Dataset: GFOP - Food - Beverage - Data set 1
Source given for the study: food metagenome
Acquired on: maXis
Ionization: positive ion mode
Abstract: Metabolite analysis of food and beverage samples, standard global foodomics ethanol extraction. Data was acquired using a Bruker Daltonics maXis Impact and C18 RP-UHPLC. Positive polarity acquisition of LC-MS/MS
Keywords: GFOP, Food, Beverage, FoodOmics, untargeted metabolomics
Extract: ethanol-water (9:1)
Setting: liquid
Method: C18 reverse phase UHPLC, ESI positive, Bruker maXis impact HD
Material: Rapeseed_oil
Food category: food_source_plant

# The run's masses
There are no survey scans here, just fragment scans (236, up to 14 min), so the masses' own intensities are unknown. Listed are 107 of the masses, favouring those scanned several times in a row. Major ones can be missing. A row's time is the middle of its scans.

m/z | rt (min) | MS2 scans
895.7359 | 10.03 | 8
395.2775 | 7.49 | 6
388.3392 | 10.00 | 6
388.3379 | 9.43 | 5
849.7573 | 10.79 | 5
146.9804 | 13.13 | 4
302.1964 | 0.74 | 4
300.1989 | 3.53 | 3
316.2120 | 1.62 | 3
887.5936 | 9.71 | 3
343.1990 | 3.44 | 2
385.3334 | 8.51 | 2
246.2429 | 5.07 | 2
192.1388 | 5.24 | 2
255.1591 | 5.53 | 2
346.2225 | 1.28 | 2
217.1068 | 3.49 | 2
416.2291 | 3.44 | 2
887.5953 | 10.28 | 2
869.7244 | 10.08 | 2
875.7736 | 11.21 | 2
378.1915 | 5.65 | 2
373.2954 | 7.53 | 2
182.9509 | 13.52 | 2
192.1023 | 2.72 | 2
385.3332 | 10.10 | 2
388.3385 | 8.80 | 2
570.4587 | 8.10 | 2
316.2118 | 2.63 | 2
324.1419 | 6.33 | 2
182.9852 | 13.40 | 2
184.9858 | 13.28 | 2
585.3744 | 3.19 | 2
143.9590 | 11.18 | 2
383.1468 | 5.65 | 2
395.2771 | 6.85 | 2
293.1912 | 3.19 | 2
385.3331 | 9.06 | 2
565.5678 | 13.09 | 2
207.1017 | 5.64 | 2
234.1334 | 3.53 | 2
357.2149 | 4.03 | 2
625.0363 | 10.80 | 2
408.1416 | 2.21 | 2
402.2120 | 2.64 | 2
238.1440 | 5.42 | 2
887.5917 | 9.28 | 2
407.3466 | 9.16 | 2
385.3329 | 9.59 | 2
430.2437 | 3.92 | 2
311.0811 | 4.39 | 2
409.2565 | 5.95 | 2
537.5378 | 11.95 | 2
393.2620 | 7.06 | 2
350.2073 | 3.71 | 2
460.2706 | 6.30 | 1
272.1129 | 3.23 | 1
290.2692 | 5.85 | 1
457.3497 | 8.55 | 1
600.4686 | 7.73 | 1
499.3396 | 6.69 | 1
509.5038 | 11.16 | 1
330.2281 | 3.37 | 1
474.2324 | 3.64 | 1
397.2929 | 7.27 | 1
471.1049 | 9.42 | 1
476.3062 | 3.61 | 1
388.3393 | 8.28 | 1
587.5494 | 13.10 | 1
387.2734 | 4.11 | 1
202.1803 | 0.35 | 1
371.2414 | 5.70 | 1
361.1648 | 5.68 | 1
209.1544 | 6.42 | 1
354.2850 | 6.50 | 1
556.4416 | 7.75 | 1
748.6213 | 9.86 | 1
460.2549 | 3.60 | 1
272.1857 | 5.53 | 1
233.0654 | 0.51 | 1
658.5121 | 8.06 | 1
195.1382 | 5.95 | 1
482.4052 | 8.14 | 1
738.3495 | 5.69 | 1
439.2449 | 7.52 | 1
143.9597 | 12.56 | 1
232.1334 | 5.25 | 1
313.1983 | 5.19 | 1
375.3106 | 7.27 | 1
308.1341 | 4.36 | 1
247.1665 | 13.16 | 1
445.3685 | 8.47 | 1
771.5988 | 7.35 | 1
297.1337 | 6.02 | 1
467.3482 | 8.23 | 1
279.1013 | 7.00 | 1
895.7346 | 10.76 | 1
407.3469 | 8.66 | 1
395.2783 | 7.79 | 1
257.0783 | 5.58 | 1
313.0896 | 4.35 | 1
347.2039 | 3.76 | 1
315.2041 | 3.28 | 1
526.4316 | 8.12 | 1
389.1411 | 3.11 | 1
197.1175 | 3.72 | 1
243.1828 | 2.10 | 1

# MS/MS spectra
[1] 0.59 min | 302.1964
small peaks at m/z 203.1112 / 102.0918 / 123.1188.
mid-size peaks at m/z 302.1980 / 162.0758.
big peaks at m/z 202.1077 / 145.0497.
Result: [M+H]+ of C15H27NO5, probably CC1(C)CC(O)CC(C)(C)N1CCOC(=O)CCC(=O)O.
Chance of each structure for C15H27NO5 [M+H]+: CC1(C)CC(O)CC(C)(C)N1CCOC(=O)CCC(=O)O (0.73) | something else (0.27)
Fragment ions: m/z 102.0918 C5H12NO+ | m/z 145.0497 C6H9O4+ (piece *CCOC(=O)CCC(=O)O) | m/z 162.0758 C6H12NO4+ | m/z 202.1077 C9H16NO4+ | m/z 302.1980 C15H28NO5+ (precursor)

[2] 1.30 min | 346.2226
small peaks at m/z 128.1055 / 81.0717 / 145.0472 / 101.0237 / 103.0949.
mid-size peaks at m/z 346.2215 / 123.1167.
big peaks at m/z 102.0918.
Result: Likely formula C17H31NO6 ([M+H]+, ion C17H32NO6+).
Chance of each structure for C17H31NO6 [M+H]+: CC1(C)CC(OC(=O)CCC(=O)OCCO)CC(C)(C)N1CCO (in silico) (0.16) | CC1(C)CC(OCCOC(=O)CCC(=O)O)CC(C)(C)N1CCO (in silico) (0.05) | something else (0.79)
Fragment ions: m/z 101.0237 C4H5O3+ | m/z 102.0918 C5H12NO+ | m/z 123.1167 C9H15+ | m/z 346.2215 C17H32NO6+ (precursor)

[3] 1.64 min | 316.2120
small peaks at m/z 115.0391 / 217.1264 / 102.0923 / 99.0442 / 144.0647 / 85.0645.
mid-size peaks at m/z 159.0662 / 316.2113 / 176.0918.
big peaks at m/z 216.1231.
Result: Tentatively COC(=O)CCC(=O)OCCN1C(C)(C)CC(O)CC1(C)C (C16H29NO5, [M+H]+).
Chance of each structure for C16H29NO5 [M+H]+: COC(=O)CCC(=O)OCCN1C(C)(C)CC(O)CC1(C)C (0.57) | C=C(CC(=O)OC)OOCCN1C(C)(C)CC(O)CC1(C)C (0.06) | COC(=O)CCC(=O)OCCN1C(C)(C)CCC(O)C1(C)C (0.03) | something else (0.34)
Fragment ions: m/z 85.0645 C5H9O+ | m/z 99.0442 C5H7O2+ | m/z 102.0923 C5H12NO+ | m/z 115.0391 C5H7O3+ | m/z 144.0647 C6H10NO3+ | m/z 176.0918 C7H14NO4+ | m/z 216.1231 C10H18NO4+ | m/z 316.2113 C16H30NO5+ (precursor)

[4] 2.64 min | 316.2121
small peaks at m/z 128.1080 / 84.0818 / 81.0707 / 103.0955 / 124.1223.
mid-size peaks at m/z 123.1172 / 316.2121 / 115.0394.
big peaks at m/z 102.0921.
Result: Likely formula C16H29NO5 ([M+H]+, ion C16H30NO5+).
Chance of each structure for C16H29NO5 [M+H]+: COC(=O)CCC(=O)OCCN1C(C)(C)CC(O)CC1(C)C (0.11) | CC1(C)CC(OC(=O)CCCC(=O)O)CC(C)(C)N1CCO (in silico) (0.03) | COC(=O)CCC(=O)OC1CC(C)(C)N(CCO)C(C)(C)C1 (in silico) (0.03) | something else (0.83)
Fragment ions: m/z 81.0707 C6H9+ | m/z 84.0818 C5H10N+ | m/z 102.0921 C5H12NO+ | m/z 115.0394 C5H7O3+ | m/z 123.1172 C9H15+ | m/z 128.1080 C7H14NO+ | m/z 316.2121 C16H30NO5+ (precursor)

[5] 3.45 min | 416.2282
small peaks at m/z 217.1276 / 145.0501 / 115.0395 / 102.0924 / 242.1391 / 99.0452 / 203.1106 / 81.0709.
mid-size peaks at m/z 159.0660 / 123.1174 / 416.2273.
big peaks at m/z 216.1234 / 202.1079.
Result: Likely formula C20H33NO8 ([M+H]+, ion C20H34NO8+).
Chance of each structure for C20H33NO8 [M+H]+: COC(=O)CCC(=O)OCCN1C(C)(C)CC(OC(=O)CCC(=O)O)CC1(C)C (in silico) (0.17) | something else (0.83)
Fragment ions: m/z 81.0709 C6H9+ | m/z 102.0924 C5H12NO+ | m/z 115.0395 C5H7O3+ | m/z 123.1174 C9H15+ | m/z 145.0501 C6H9O4+ | m/z 159.0660 C7H11O4+ | m/z 202.1079 C9H16NO4+ | m/z 216.1234 C10H18NO4+ | m/z 242.1391 C12H20NO4+ | m/z 416.2273 C20H34NO8+ (precursor)

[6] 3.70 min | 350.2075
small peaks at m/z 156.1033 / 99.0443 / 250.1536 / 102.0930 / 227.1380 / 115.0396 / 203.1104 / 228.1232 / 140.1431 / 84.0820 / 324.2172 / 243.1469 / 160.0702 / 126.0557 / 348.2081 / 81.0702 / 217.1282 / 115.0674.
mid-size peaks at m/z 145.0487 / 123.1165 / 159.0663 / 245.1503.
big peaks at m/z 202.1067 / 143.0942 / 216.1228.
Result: [M+H]+ of C18H27N3O4; a weak lead is Ile-Ala-Phe, CCC(C)C(N)C(=O)NC(C)C(=O)NC(Cc1ccccc1)C(=O)O or something close to it. Class: Polypeptides. A better scan would help confirm this.
Fragment ions: m/z 81.0702 C6H9+ | m/z 99.0443 C5H7O2+ | m/z 115.0396 C5H7O3+ | m/z 123.1165 C9H15+ | m/z 126.0557 C6H8NO2+ | m/z 140.1431 C9H18N+ | m/z 145.0487 C6H9O4+ | m/z 202.1067 C9H16NO4+ | m/z 216.1228 C10H18NO4+ | m/z 227.1380 C11H19N2O3+ | m/z 228.1232 C11H18NO4+ | m/z 245.1503 C11H21N2O4+ | m/z 250.1536 C13H20N3O2+

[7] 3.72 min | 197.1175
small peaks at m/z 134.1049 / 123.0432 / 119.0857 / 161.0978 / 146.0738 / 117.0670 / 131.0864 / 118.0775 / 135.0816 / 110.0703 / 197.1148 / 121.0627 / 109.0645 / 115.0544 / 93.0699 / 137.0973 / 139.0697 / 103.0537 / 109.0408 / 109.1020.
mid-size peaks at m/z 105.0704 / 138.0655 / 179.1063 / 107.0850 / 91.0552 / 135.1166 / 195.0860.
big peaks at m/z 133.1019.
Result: [M+H]+ of C11H16O3, probably Loliolide, CC1(C)CC(O)CC2(C)OC(=O)C=C12.
Chance of each structure for C11H16O3 [M+H]+: Loliolide, CC1(C)CC(O)CC2(C)OC(=O)C=C12 (0.86) | something else (0.14)
Fragment ions: m/z 91.0552 C7H7+ | m/z 93.0699 C7H9+ | m/z 103.0537 C8H7+ | m/z 105.0704 C8H9+ (loss of C3H8O3) | m/z 107.0850 C8H11+ (loss of C3H6O3) | m/z 109.0645 C7H9O+ (loss of C4H8O2) | m/z 109.1020 C8H13+ (loss of C3H4O3) | m/z 115.0544 C9H7+ | m/z 119.0857 C9H11+ (loss of C2H6O3) | m/z 123.0432 C7H7O2+ (loss of C4H10O) | m/z 131.0864 C10H11+ | m/z 133.1019 C10H13+ (loss of CH2O2 + H2O) | m/z 135.1166 C10H15+ (loss of CH2O3) | m/z 179.1063 C11H15O2+ (loss of H2O)

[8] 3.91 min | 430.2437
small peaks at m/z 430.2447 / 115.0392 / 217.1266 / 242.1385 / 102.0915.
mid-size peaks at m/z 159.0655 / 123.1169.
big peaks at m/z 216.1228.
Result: [M+H]+ of C21H35NO8, probably COC(=O)CCC(=O)OCCN1C(C)(C)CC(OC(=O)CCC(=O)OC)CC1(C)C. Class: Carboxylic acids and derivatives.
Chance of each structure for C21H35NO8 [M+H]+: COC(=O)CCC(=O)OCCN1C(C)(C)CC(OC(=O)CCC(=O)OC)CC1(C)C (0.78) | something else (0.22)
Fragment ions: m/z 102.0915 C5H12NO+ | m/z 115.0392 C5H7O3+ (piece *C(=O)CCC(=O)OC) | m/z 123.1169 C9H15+ | m/z 159.0655 C7H11O4+ (piece *CCOC(=O)CCC(=O)OC) | m/z 216.1228 C10H18NO4+ | m/z 242.1385 C12H20NO4+ | m/z 430.2447 C21H36NO8+ (precursor)

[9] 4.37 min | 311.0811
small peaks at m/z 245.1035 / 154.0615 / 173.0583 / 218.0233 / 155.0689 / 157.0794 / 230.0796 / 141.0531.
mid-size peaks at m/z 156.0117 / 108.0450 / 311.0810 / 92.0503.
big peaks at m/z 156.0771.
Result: [M+H]+ of C12H14N4O4S, probably Sulfadimethoxine, COc1cc(NS(=O)(=O)c2ccc(N)cc2)nc(OC)n1. Class: Benzene and substituted derivatives.
Chance of each structure for C12H14N4O4S [M+H]+: Sulfadimethoxine, COc1cc(NS(=O)(=O)c2ccc(N)cc2)nc(OC)n1 (0.79) | sulphamoprine, COc1cc(OC)nc(NS(=O)(=O)c2ccc(N)cc2)n1 (0.09) | Sulfadoxine, COc1ncnc(NS(=O)(=O)c2ccc(N)cc2)c1OC (0.05) | something else (0.07)
Fragment ions: m/z 92.0503 C6H6N+ (piece *c1ccc(N)cc1) | m/z 108.0450 C6H6NO+ | m/z 154.0615 C6H8N3O2+ (piece *Nc1cc(OC)nc(OC)n1) | m/z 156.0117 C6H6NO2S+ (piece *S(=O)(=O)c1ccc(N)cc1) | m/z 156.0771 C6H10N3O2+ (piece *Nc1cc(OC)nc(OC)n1) | m/z 218.0233 C6H8N3O4S+ (piece *S(=O)(=O)Nc1cc(OC)nc(OC)n1) | m/z 245.1035 C12H13N4O2+ (loss of H2O2S) | m/z 311.0810 C12H15N4O4S+ (precursor)

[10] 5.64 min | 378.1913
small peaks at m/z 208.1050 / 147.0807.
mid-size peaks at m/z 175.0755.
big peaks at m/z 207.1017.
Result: Likely formula C20H24O6 ([M+NH4]+, ion C20H28NO6+).
Chance of each structure for C20H24O6 [M+NH4]+: COc1cc(C2CC(C)c3cc(OC)c(O)c(OC)c32)cc(OC)c1O (0.18) | COc1cc(C=CC(C)c2cc(OC)c(O)c(OC)c2)cc(OC)c1O (0.09) | COc1cc(C2CCCc3cc(OC)c(O)c(OC)c32)cc(OC)c1O (in silico) (0.03) | something else (0.70)
Fragment ions: m/z 147.0807 C10H11O+ | m/z 175.0755 C11H11O2+ | m/z 207.1017 C12H15O3+

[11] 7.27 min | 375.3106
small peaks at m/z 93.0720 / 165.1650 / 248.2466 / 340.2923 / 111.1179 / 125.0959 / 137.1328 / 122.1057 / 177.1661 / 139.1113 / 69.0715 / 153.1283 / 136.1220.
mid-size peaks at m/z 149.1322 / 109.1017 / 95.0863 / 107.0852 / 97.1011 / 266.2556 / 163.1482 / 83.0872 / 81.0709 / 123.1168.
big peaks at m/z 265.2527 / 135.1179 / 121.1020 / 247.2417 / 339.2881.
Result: Likely the lipid MG 18:0;O (C21H42O5, [M+H]+).
Fragment ions: m/z 81.0709 C6H9+ | m/z 95.0863 C7H11+ | m/z 97.1011 C7H13+ | m/z 107.0852 C8H11+ | m/z 109.1017 C8H13+ | m/z 121.1020 C9H13+ | m/z 123.1168 C9H15+ | m/z 125.0959 C8H13O+ | m/z 137.1328 C10H17+ | m/z 139.1113 C9H15O+ | m/z 149.1322 C11H17+ | m/z 153.1283 C10H17O+ | m/z 163.1482 C12H19+ | m/z 247.2417 C18H31+ | m/z 265.2527 C18H33O+ | m/z 339.2881 C21H39O3+ (loss of 2 H2O)

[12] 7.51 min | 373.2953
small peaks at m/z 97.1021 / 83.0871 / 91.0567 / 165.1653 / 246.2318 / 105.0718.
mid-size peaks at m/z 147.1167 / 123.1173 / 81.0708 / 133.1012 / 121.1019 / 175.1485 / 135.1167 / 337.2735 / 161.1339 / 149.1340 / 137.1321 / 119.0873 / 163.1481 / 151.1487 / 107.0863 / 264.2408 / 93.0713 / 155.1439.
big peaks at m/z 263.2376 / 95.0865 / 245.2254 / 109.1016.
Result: Tentatively the lipid MG 18:1;O (C21H40O5, [M+H]+).
Fragment ions: m/z 81.0708 C6H9+ | m/z 95.0865 C7H11+ | m/z 97.1021 C7H13+ | m/z 107.0863 C8H11+ | m/z 109.1016 C8H13+ | m/z 121.1019 C9H13+ | m/z 123.1173 C9H15+ | m/z 133.1012 C10H13+ | m/z 135.1167 C10H15+ | m/z 137.1321 C10H17+ | m/z 147.1167 C11H15+ | m/z 151.1487 C11H19+ | m/z 155.1439 C10H19O+ | m/z 163.1481 C12H19+ | m/z 175.1485 C13H19+ | m/z 245.2254 C18H29+ | m/z 263.2376 C18H31O+ | m/z 337.2735 C21H37O3+ (loss of 2 H2O)

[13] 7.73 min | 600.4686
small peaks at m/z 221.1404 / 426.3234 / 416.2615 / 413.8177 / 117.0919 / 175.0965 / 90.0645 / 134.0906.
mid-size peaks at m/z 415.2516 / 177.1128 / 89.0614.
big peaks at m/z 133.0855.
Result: Likely Polidocanol, CCCCCCCCCCCCOCCOCCOCCOCCOCCOCCOCCOCCOCCO or a close isomer (C30H62O10, [M+NH4]+). Class: Organooxygen compounds.
Fragment ions: m/z 117.0919 C6H13O2+ | m/z 133.0855 C6H13O3+ | m/z 175.0965 C8H15O4+ | m/z 177.1128 C8H17O4+ | m/z 221.1404 C13H19NO2+• | m/z 415.2516 C18H39O10+

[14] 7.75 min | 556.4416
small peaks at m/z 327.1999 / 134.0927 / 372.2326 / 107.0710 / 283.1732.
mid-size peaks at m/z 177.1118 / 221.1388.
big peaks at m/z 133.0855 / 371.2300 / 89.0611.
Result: Likely Octaethylene glycol monododecyl ether, CCCCCCCCCCCCOCCOCCOCCOCCOCCOCCOCCOCCO or a close isomer (C28H58O9, [M+NH4]+).
Fragment ions: m/z 107.0710 C4H11O3+ | m/z 133.0855 C6H13O3+ | m/z 177.1118 C8H17O4+ | m/z 221.1388 C10H21O5+ | m/z 283.1732 C12H27O7+ | m/z 327.1999 C14H31O8+

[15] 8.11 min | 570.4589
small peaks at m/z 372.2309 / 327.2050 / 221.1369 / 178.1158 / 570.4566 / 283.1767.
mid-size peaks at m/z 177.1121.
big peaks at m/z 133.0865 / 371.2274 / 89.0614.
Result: Likely formula C29H60O9 ([M+NH4]+, ion C29H64NO9+). Class: Organooxygen compounds.
Chance of each structure for C29H60O9 [M+NH4]+: CCCCCCCCCCCC(C)OCCOCCOCCOCCOCCOCCOCCOCCO (0.26) | CCCCCCCCCCCCCOCCOCCOCCOCCOCCOCCOCCOCCO (0.14) | CCCCCCCCCCC(CC)OCCOCCOCCOCCOCCOCCOCCOCCO (in silico) (0.04) | CCCCCCC(CCCCCC)OCCOCCOCCOCCOCCOCCOCCOCCO (in silico) (0.03) | something else (0.53)
Fragment ions: m/z 133.0865 C6H13O3+ | m/z 177.1121 C8H17O4+ | m/z 221.1369 C10H21O5+ | m/z 283.1767 C12H27O7+ | m/z 371.2274 C16H35O9+ | m/z 570.4566 C29H64NO9+ (precursor)

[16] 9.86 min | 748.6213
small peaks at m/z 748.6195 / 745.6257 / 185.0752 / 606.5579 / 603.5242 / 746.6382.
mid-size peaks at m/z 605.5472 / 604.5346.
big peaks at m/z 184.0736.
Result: Lipid: PC O-34:0 (C42H86NO7P, [M+H]+).
Fragment ions: m/z 184.0736 C5H15NO4P+ | m/z 605.5472 C39H73O4+ | m/z 606.5579 C35H77NO4P+ | m/z 748.6195 C42H87NO7P+ (precursor)

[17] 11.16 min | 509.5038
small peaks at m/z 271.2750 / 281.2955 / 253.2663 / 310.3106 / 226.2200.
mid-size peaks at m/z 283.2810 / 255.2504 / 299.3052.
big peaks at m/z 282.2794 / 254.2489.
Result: [M+H]+ of C32H64N2O2; a weak lead is N-[2-(tetradecanoylamino)ethyl]hexadecanamide, CCCCCCCCCCCCCCCC(=O)NCCNC(=O)CCCCCCCCCCCCC or something close to it.
Fragment ions: m/z 254.2489 C16H32NO+ | m/z 271.2750 C16H35N2O+ | m/z 281.2955 C18H37N2+ | m/z 282.2794 C18H36NO+ | m/z 299.3052 C18H39N2O+ | m/z 310.3106 C20H40NO+

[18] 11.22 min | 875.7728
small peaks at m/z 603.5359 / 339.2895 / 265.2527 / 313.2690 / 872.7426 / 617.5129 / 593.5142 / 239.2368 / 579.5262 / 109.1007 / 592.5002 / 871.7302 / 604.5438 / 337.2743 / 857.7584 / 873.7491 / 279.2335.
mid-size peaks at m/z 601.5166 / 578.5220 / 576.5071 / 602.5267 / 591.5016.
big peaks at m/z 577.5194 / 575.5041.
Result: Likely formula C55H102O7 ([M+H]+, ion C55H103O7+).
Chance of each structure for C55H102O7 [M+H]+: CCCCCC=CCC=CCCCCCCCC(=O)OC(CO)COC(=O)CCCCCCCC(CCCCCCCCC)OC(=O)CCCCCCCCCCCCCCC (0.05) | CCCCCC=CCC=CCCCCCCCC(=O)OCC(CO)OC(=O)CCCCCC(CCCCCCCCCCC)OC(=O)CCCCCCCCCCCCCCC (0.04) | CCCCCC=CCC=CCCCCCCCC(=O)OC(CO)COC(=O)CCCCCC(CCCCCCCCCCC)OC(=O)CCCCCCCCCCCCCCC (0.04) | something else (0.87)
Fragment ions: m/z 109.1007 C8H13+ | m/z 239.2368 C16H31O+ | m/z 265.2527 C18H33O+ | m/z 279.2335 C18H31O2+ | m/z 337.2743 C21H37O3+ | m/z 339.2895 C21H39O3+ | m/z 575.5041 C37H67O4+ | m/z 577.5194 C37H69O4+ | m/z 591.5016 C37H67O5+ | m/z 593.5142 C37H69O5+ | m/z 601.5166 C39H69O4+ | m/z 602.5267 C39H70O4+• | m/z 603.5359 C39H71O4+ | m/z 617.5129 C39H69O5+ | m/z 857.7584 C55H101O6+ (loss of H2O)

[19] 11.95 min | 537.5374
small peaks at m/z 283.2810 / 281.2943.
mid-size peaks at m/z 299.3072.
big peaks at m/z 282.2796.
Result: [M+H]+ of C34H68N2O2; a weak lead is N-[2-(hexadecanoylamino)ethyl]hexadecanamide, CCCCCCCCCCCCCCCC(=O)NCCNC(=O)CCCCCCCCCCCCCCC or something close to it.
Fragment ions: m/z 281.2943 C18H37N2+ | m/z 282.2796 C18H36NO+ | m/z 299.3072 C18H39N2O+

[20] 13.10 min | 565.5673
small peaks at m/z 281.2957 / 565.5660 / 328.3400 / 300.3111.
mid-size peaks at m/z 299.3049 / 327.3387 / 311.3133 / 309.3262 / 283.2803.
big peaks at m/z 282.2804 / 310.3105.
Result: [M+H]+ of C36H72N2O2; a weak lead is N-[2-(hexadecanoylamino)ethyl]octadecanamide, CCCCCCCCCCCCCCCCCC(=O)NCCNC(=O)CCCCCCCCCCCCCCC or something close to it. Class: Fatty Acyls.
Fragment ions: m/z 281.2957 C18H37N2+ | m/z 282.2804 C18H36NO+ | m/z 299.3049 C18H39N2O+ | m/z 309.3262 C20H41N2+ | m/z 310.3105 C20H40NO+ | m/z 327.3387 C20H43N2O+ | m/z 565.5660 C36H73N2O2+ (precursor)

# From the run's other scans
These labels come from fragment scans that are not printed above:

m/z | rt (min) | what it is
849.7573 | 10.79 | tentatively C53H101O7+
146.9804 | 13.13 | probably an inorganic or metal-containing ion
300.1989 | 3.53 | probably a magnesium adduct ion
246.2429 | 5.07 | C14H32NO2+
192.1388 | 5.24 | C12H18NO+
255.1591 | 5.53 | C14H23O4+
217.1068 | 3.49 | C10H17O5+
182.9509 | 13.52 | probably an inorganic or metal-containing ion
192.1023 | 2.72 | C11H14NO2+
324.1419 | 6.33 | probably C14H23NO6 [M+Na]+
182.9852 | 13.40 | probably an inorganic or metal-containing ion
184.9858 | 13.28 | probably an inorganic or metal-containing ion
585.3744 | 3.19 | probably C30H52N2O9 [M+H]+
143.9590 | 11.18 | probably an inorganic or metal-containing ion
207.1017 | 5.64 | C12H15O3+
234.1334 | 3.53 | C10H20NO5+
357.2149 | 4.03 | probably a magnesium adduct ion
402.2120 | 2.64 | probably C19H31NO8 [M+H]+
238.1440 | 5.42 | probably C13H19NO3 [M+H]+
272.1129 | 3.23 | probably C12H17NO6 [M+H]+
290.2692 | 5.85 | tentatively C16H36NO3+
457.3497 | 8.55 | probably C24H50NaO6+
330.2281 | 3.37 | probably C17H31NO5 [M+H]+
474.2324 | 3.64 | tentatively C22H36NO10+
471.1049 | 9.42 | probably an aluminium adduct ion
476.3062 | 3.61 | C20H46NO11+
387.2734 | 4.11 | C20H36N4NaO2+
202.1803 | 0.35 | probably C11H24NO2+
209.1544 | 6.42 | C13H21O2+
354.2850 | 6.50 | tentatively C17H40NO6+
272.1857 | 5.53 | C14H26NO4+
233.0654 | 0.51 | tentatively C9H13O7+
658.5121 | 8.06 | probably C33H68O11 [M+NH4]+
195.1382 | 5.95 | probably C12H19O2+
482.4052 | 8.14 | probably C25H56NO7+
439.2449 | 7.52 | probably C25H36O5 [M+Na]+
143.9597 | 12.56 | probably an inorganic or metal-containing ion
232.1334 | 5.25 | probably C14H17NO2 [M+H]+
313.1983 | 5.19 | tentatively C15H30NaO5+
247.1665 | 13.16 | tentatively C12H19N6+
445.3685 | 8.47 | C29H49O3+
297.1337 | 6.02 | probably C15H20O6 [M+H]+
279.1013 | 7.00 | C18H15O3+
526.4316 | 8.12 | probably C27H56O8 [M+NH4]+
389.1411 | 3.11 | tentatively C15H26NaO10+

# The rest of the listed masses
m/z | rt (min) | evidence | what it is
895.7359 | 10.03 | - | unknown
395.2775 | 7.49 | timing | probably [M+Na]+ of the molecule that gives 373.2954 (tentatively MG 18:1;O)
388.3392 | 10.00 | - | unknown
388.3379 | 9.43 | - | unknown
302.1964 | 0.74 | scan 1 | likely CC1(C)CC(O)CC(C)(C)N1CCOC(=O)CCC(=O)O, C15H27NO5 [M+H]+, usually a lab contaminant
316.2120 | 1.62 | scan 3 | tentatively COC(=O)CCC(=O)OCCN1C(C)(C)CC(O)CC1(C)C, C16H29NO5 [M+H]+, usually a lab contaminant
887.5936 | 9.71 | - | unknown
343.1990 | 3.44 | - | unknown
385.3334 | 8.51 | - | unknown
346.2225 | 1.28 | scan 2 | probably C17H31NO6 [M+H]+
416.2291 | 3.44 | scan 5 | probably C20H33NO8 [M+H]+
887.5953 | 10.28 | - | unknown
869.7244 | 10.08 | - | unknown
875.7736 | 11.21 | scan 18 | probably C55H102O7 [M+H]+
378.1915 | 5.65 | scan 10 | probably C20H24O6 [M+NH4]+
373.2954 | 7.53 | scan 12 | tentatively MG 18:1;O, C21H40O5 [M+H]+
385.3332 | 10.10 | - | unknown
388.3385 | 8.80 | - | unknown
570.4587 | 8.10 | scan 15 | probably C29H60O9 [M+NH4]+
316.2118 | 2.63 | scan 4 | probably C16H29NO5 [M+H]+
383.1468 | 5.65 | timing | probably [M+Na]+ of the molecule that gives 378.1915 (C20H24O6)
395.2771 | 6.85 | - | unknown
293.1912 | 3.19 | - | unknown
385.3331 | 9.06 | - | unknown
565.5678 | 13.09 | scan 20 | tentatively N-[2-(hexadecanoylamino)ethyl]octadecanamide or an isomer, C36H72N2O2 [M+H]+, usually a lab contaminant
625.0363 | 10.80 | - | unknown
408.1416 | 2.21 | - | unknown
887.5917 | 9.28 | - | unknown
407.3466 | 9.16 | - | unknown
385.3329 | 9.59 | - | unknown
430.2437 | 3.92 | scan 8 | likely COC(=O)CCC(=O)OCCN1C(C)(C)CC(OC(=O)CCC(=O)OC)CC1(C)C, C21H35NO8 [M+H]+, usually a lab contaminant
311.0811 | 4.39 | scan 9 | likely Sulfadimethoxine, C12H14N4O4S [M+H]+, often an added standard
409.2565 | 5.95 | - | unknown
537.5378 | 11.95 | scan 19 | tentatively N-[2-(hexadecanoylamino)ethyl]hexadecanamide or an isomer, C34H68N2O2 [M+H]+, usually a lab contaminant
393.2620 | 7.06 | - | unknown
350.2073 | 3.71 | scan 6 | tentatively Ile-Ala-Phe or an isomer, C18H27N3O4 [M+H]+
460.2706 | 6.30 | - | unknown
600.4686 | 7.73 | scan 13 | likely Polidocanol or an isomer, C30H62O10 [M+NH4]+, usually a lab contaminant
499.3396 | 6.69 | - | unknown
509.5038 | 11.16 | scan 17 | tentatively N-[2-(tetradecanoylamino)ethyl]hexadecanamide or an isomer, C32H64N2O2 [M+H]+, usually a lab contaminant
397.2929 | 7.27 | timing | probably [M+Na]+ of the molecule that gives 375.3106 (likely MG 18:0;O)
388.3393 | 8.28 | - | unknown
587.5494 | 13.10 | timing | probably [M+Na]+ of the molecule that gives 565.5678 (tentatively N-[2-(hexadecanoylamino)ethyl]octadecanamide or an isomer), usually a lab contaminant
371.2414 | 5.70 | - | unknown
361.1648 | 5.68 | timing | probably [M+H]+ of the molecule that gives 378.1915 (C20H24O6)
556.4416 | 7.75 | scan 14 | likely Octaethylene glycol monododecyl ether or an isomer, C28H58O9 [M+NH4]+, usually a lab contaminant
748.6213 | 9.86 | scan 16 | PC O-34:0, C42H86NO7P [M+H]+
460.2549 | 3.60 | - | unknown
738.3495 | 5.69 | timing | probably [2M+NH4]+ of the molecule that gives 378.1915 (C20H24O6)
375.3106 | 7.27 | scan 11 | likely MG 18:0;O, C21H42O5 [M+H]+
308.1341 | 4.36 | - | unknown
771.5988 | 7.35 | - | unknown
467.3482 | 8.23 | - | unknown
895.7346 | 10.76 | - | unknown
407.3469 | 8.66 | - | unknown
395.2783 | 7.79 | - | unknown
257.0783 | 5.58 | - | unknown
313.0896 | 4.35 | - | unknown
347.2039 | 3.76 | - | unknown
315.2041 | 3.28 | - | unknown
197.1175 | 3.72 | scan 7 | likely Loliolide, C11H16O3 [M+H]+
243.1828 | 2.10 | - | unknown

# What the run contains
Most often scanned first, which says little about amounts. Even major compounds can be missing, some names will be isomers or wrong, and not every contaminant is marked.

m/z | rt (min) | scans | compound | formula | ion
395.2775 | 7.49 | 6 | tentatively MG 18:1;O | C21H40O5 | probably [M+Na]+
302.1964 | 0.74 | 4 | likely CC1(C)CC(O)CC(C)(C)N1CCOC(=O)CCC(=O)O, usually a lab contaminant | C15H27NO5 | [M+H]+
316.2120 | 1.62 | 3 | tentatively COC(=O)CCC(=O)OCCN1C(C)(C)CC(O)CC1(C)C, usually a lab contaminant | C16H29NO5 | [M+H]+
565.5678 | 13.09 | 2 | tentatively N-[2-(hexadecanoylamino)ethyl]octadecanamide or an isomer, usually a lab contaminant | C36H72N2O2 | [M+H]+
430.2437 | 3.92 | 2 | likely COC(=O)CCC(=O)OCCN1C(C)(C)CC(OC(=O)CCC(=O)OC)CC1(C)C, usually a lab contaminant | C21H35NO8 | [M+H]+
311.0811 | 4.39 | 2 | likely Sulfadimethoxine, often an added standard | C12H14N4O4S | [M+H]+
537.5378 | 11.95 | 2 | tentatively N-[2-(hexadecanoylamino)ethyl]hexadecanamide or an isomer, usually a lab contaminant | C34H68N2O2 | [M+H]+
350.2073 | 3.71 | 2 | tentatively Ile-Ala-Phe or an isomer | C18H27N3O4 | [M+H]+
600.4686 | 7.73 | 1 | likely Polidocanol or an isomer, usually a lab contaminant | C30H62O10 | [M+NH4]+
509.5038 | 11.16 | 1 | tentatively N-[2-(tetradecanoylamino)ethyl]hexadecanamide or an isomer, usually a lab contaminant | C32H64N2O2 | [M+H]+
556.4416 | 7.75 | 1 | likely Octaethylene glycol monododecyl ether or an isomer, usually a lab contaminant | C28H58O9 | [M+NH4]+
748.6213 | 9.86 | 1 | PC O-34:0 | C42H86NO7P | [M+H]+
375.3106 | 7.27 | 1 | likely MG 18:0;O | C21H42O5 | [M+H]+
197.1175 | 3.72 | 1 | likely Loliolide | C11H16O3 | [M+H]+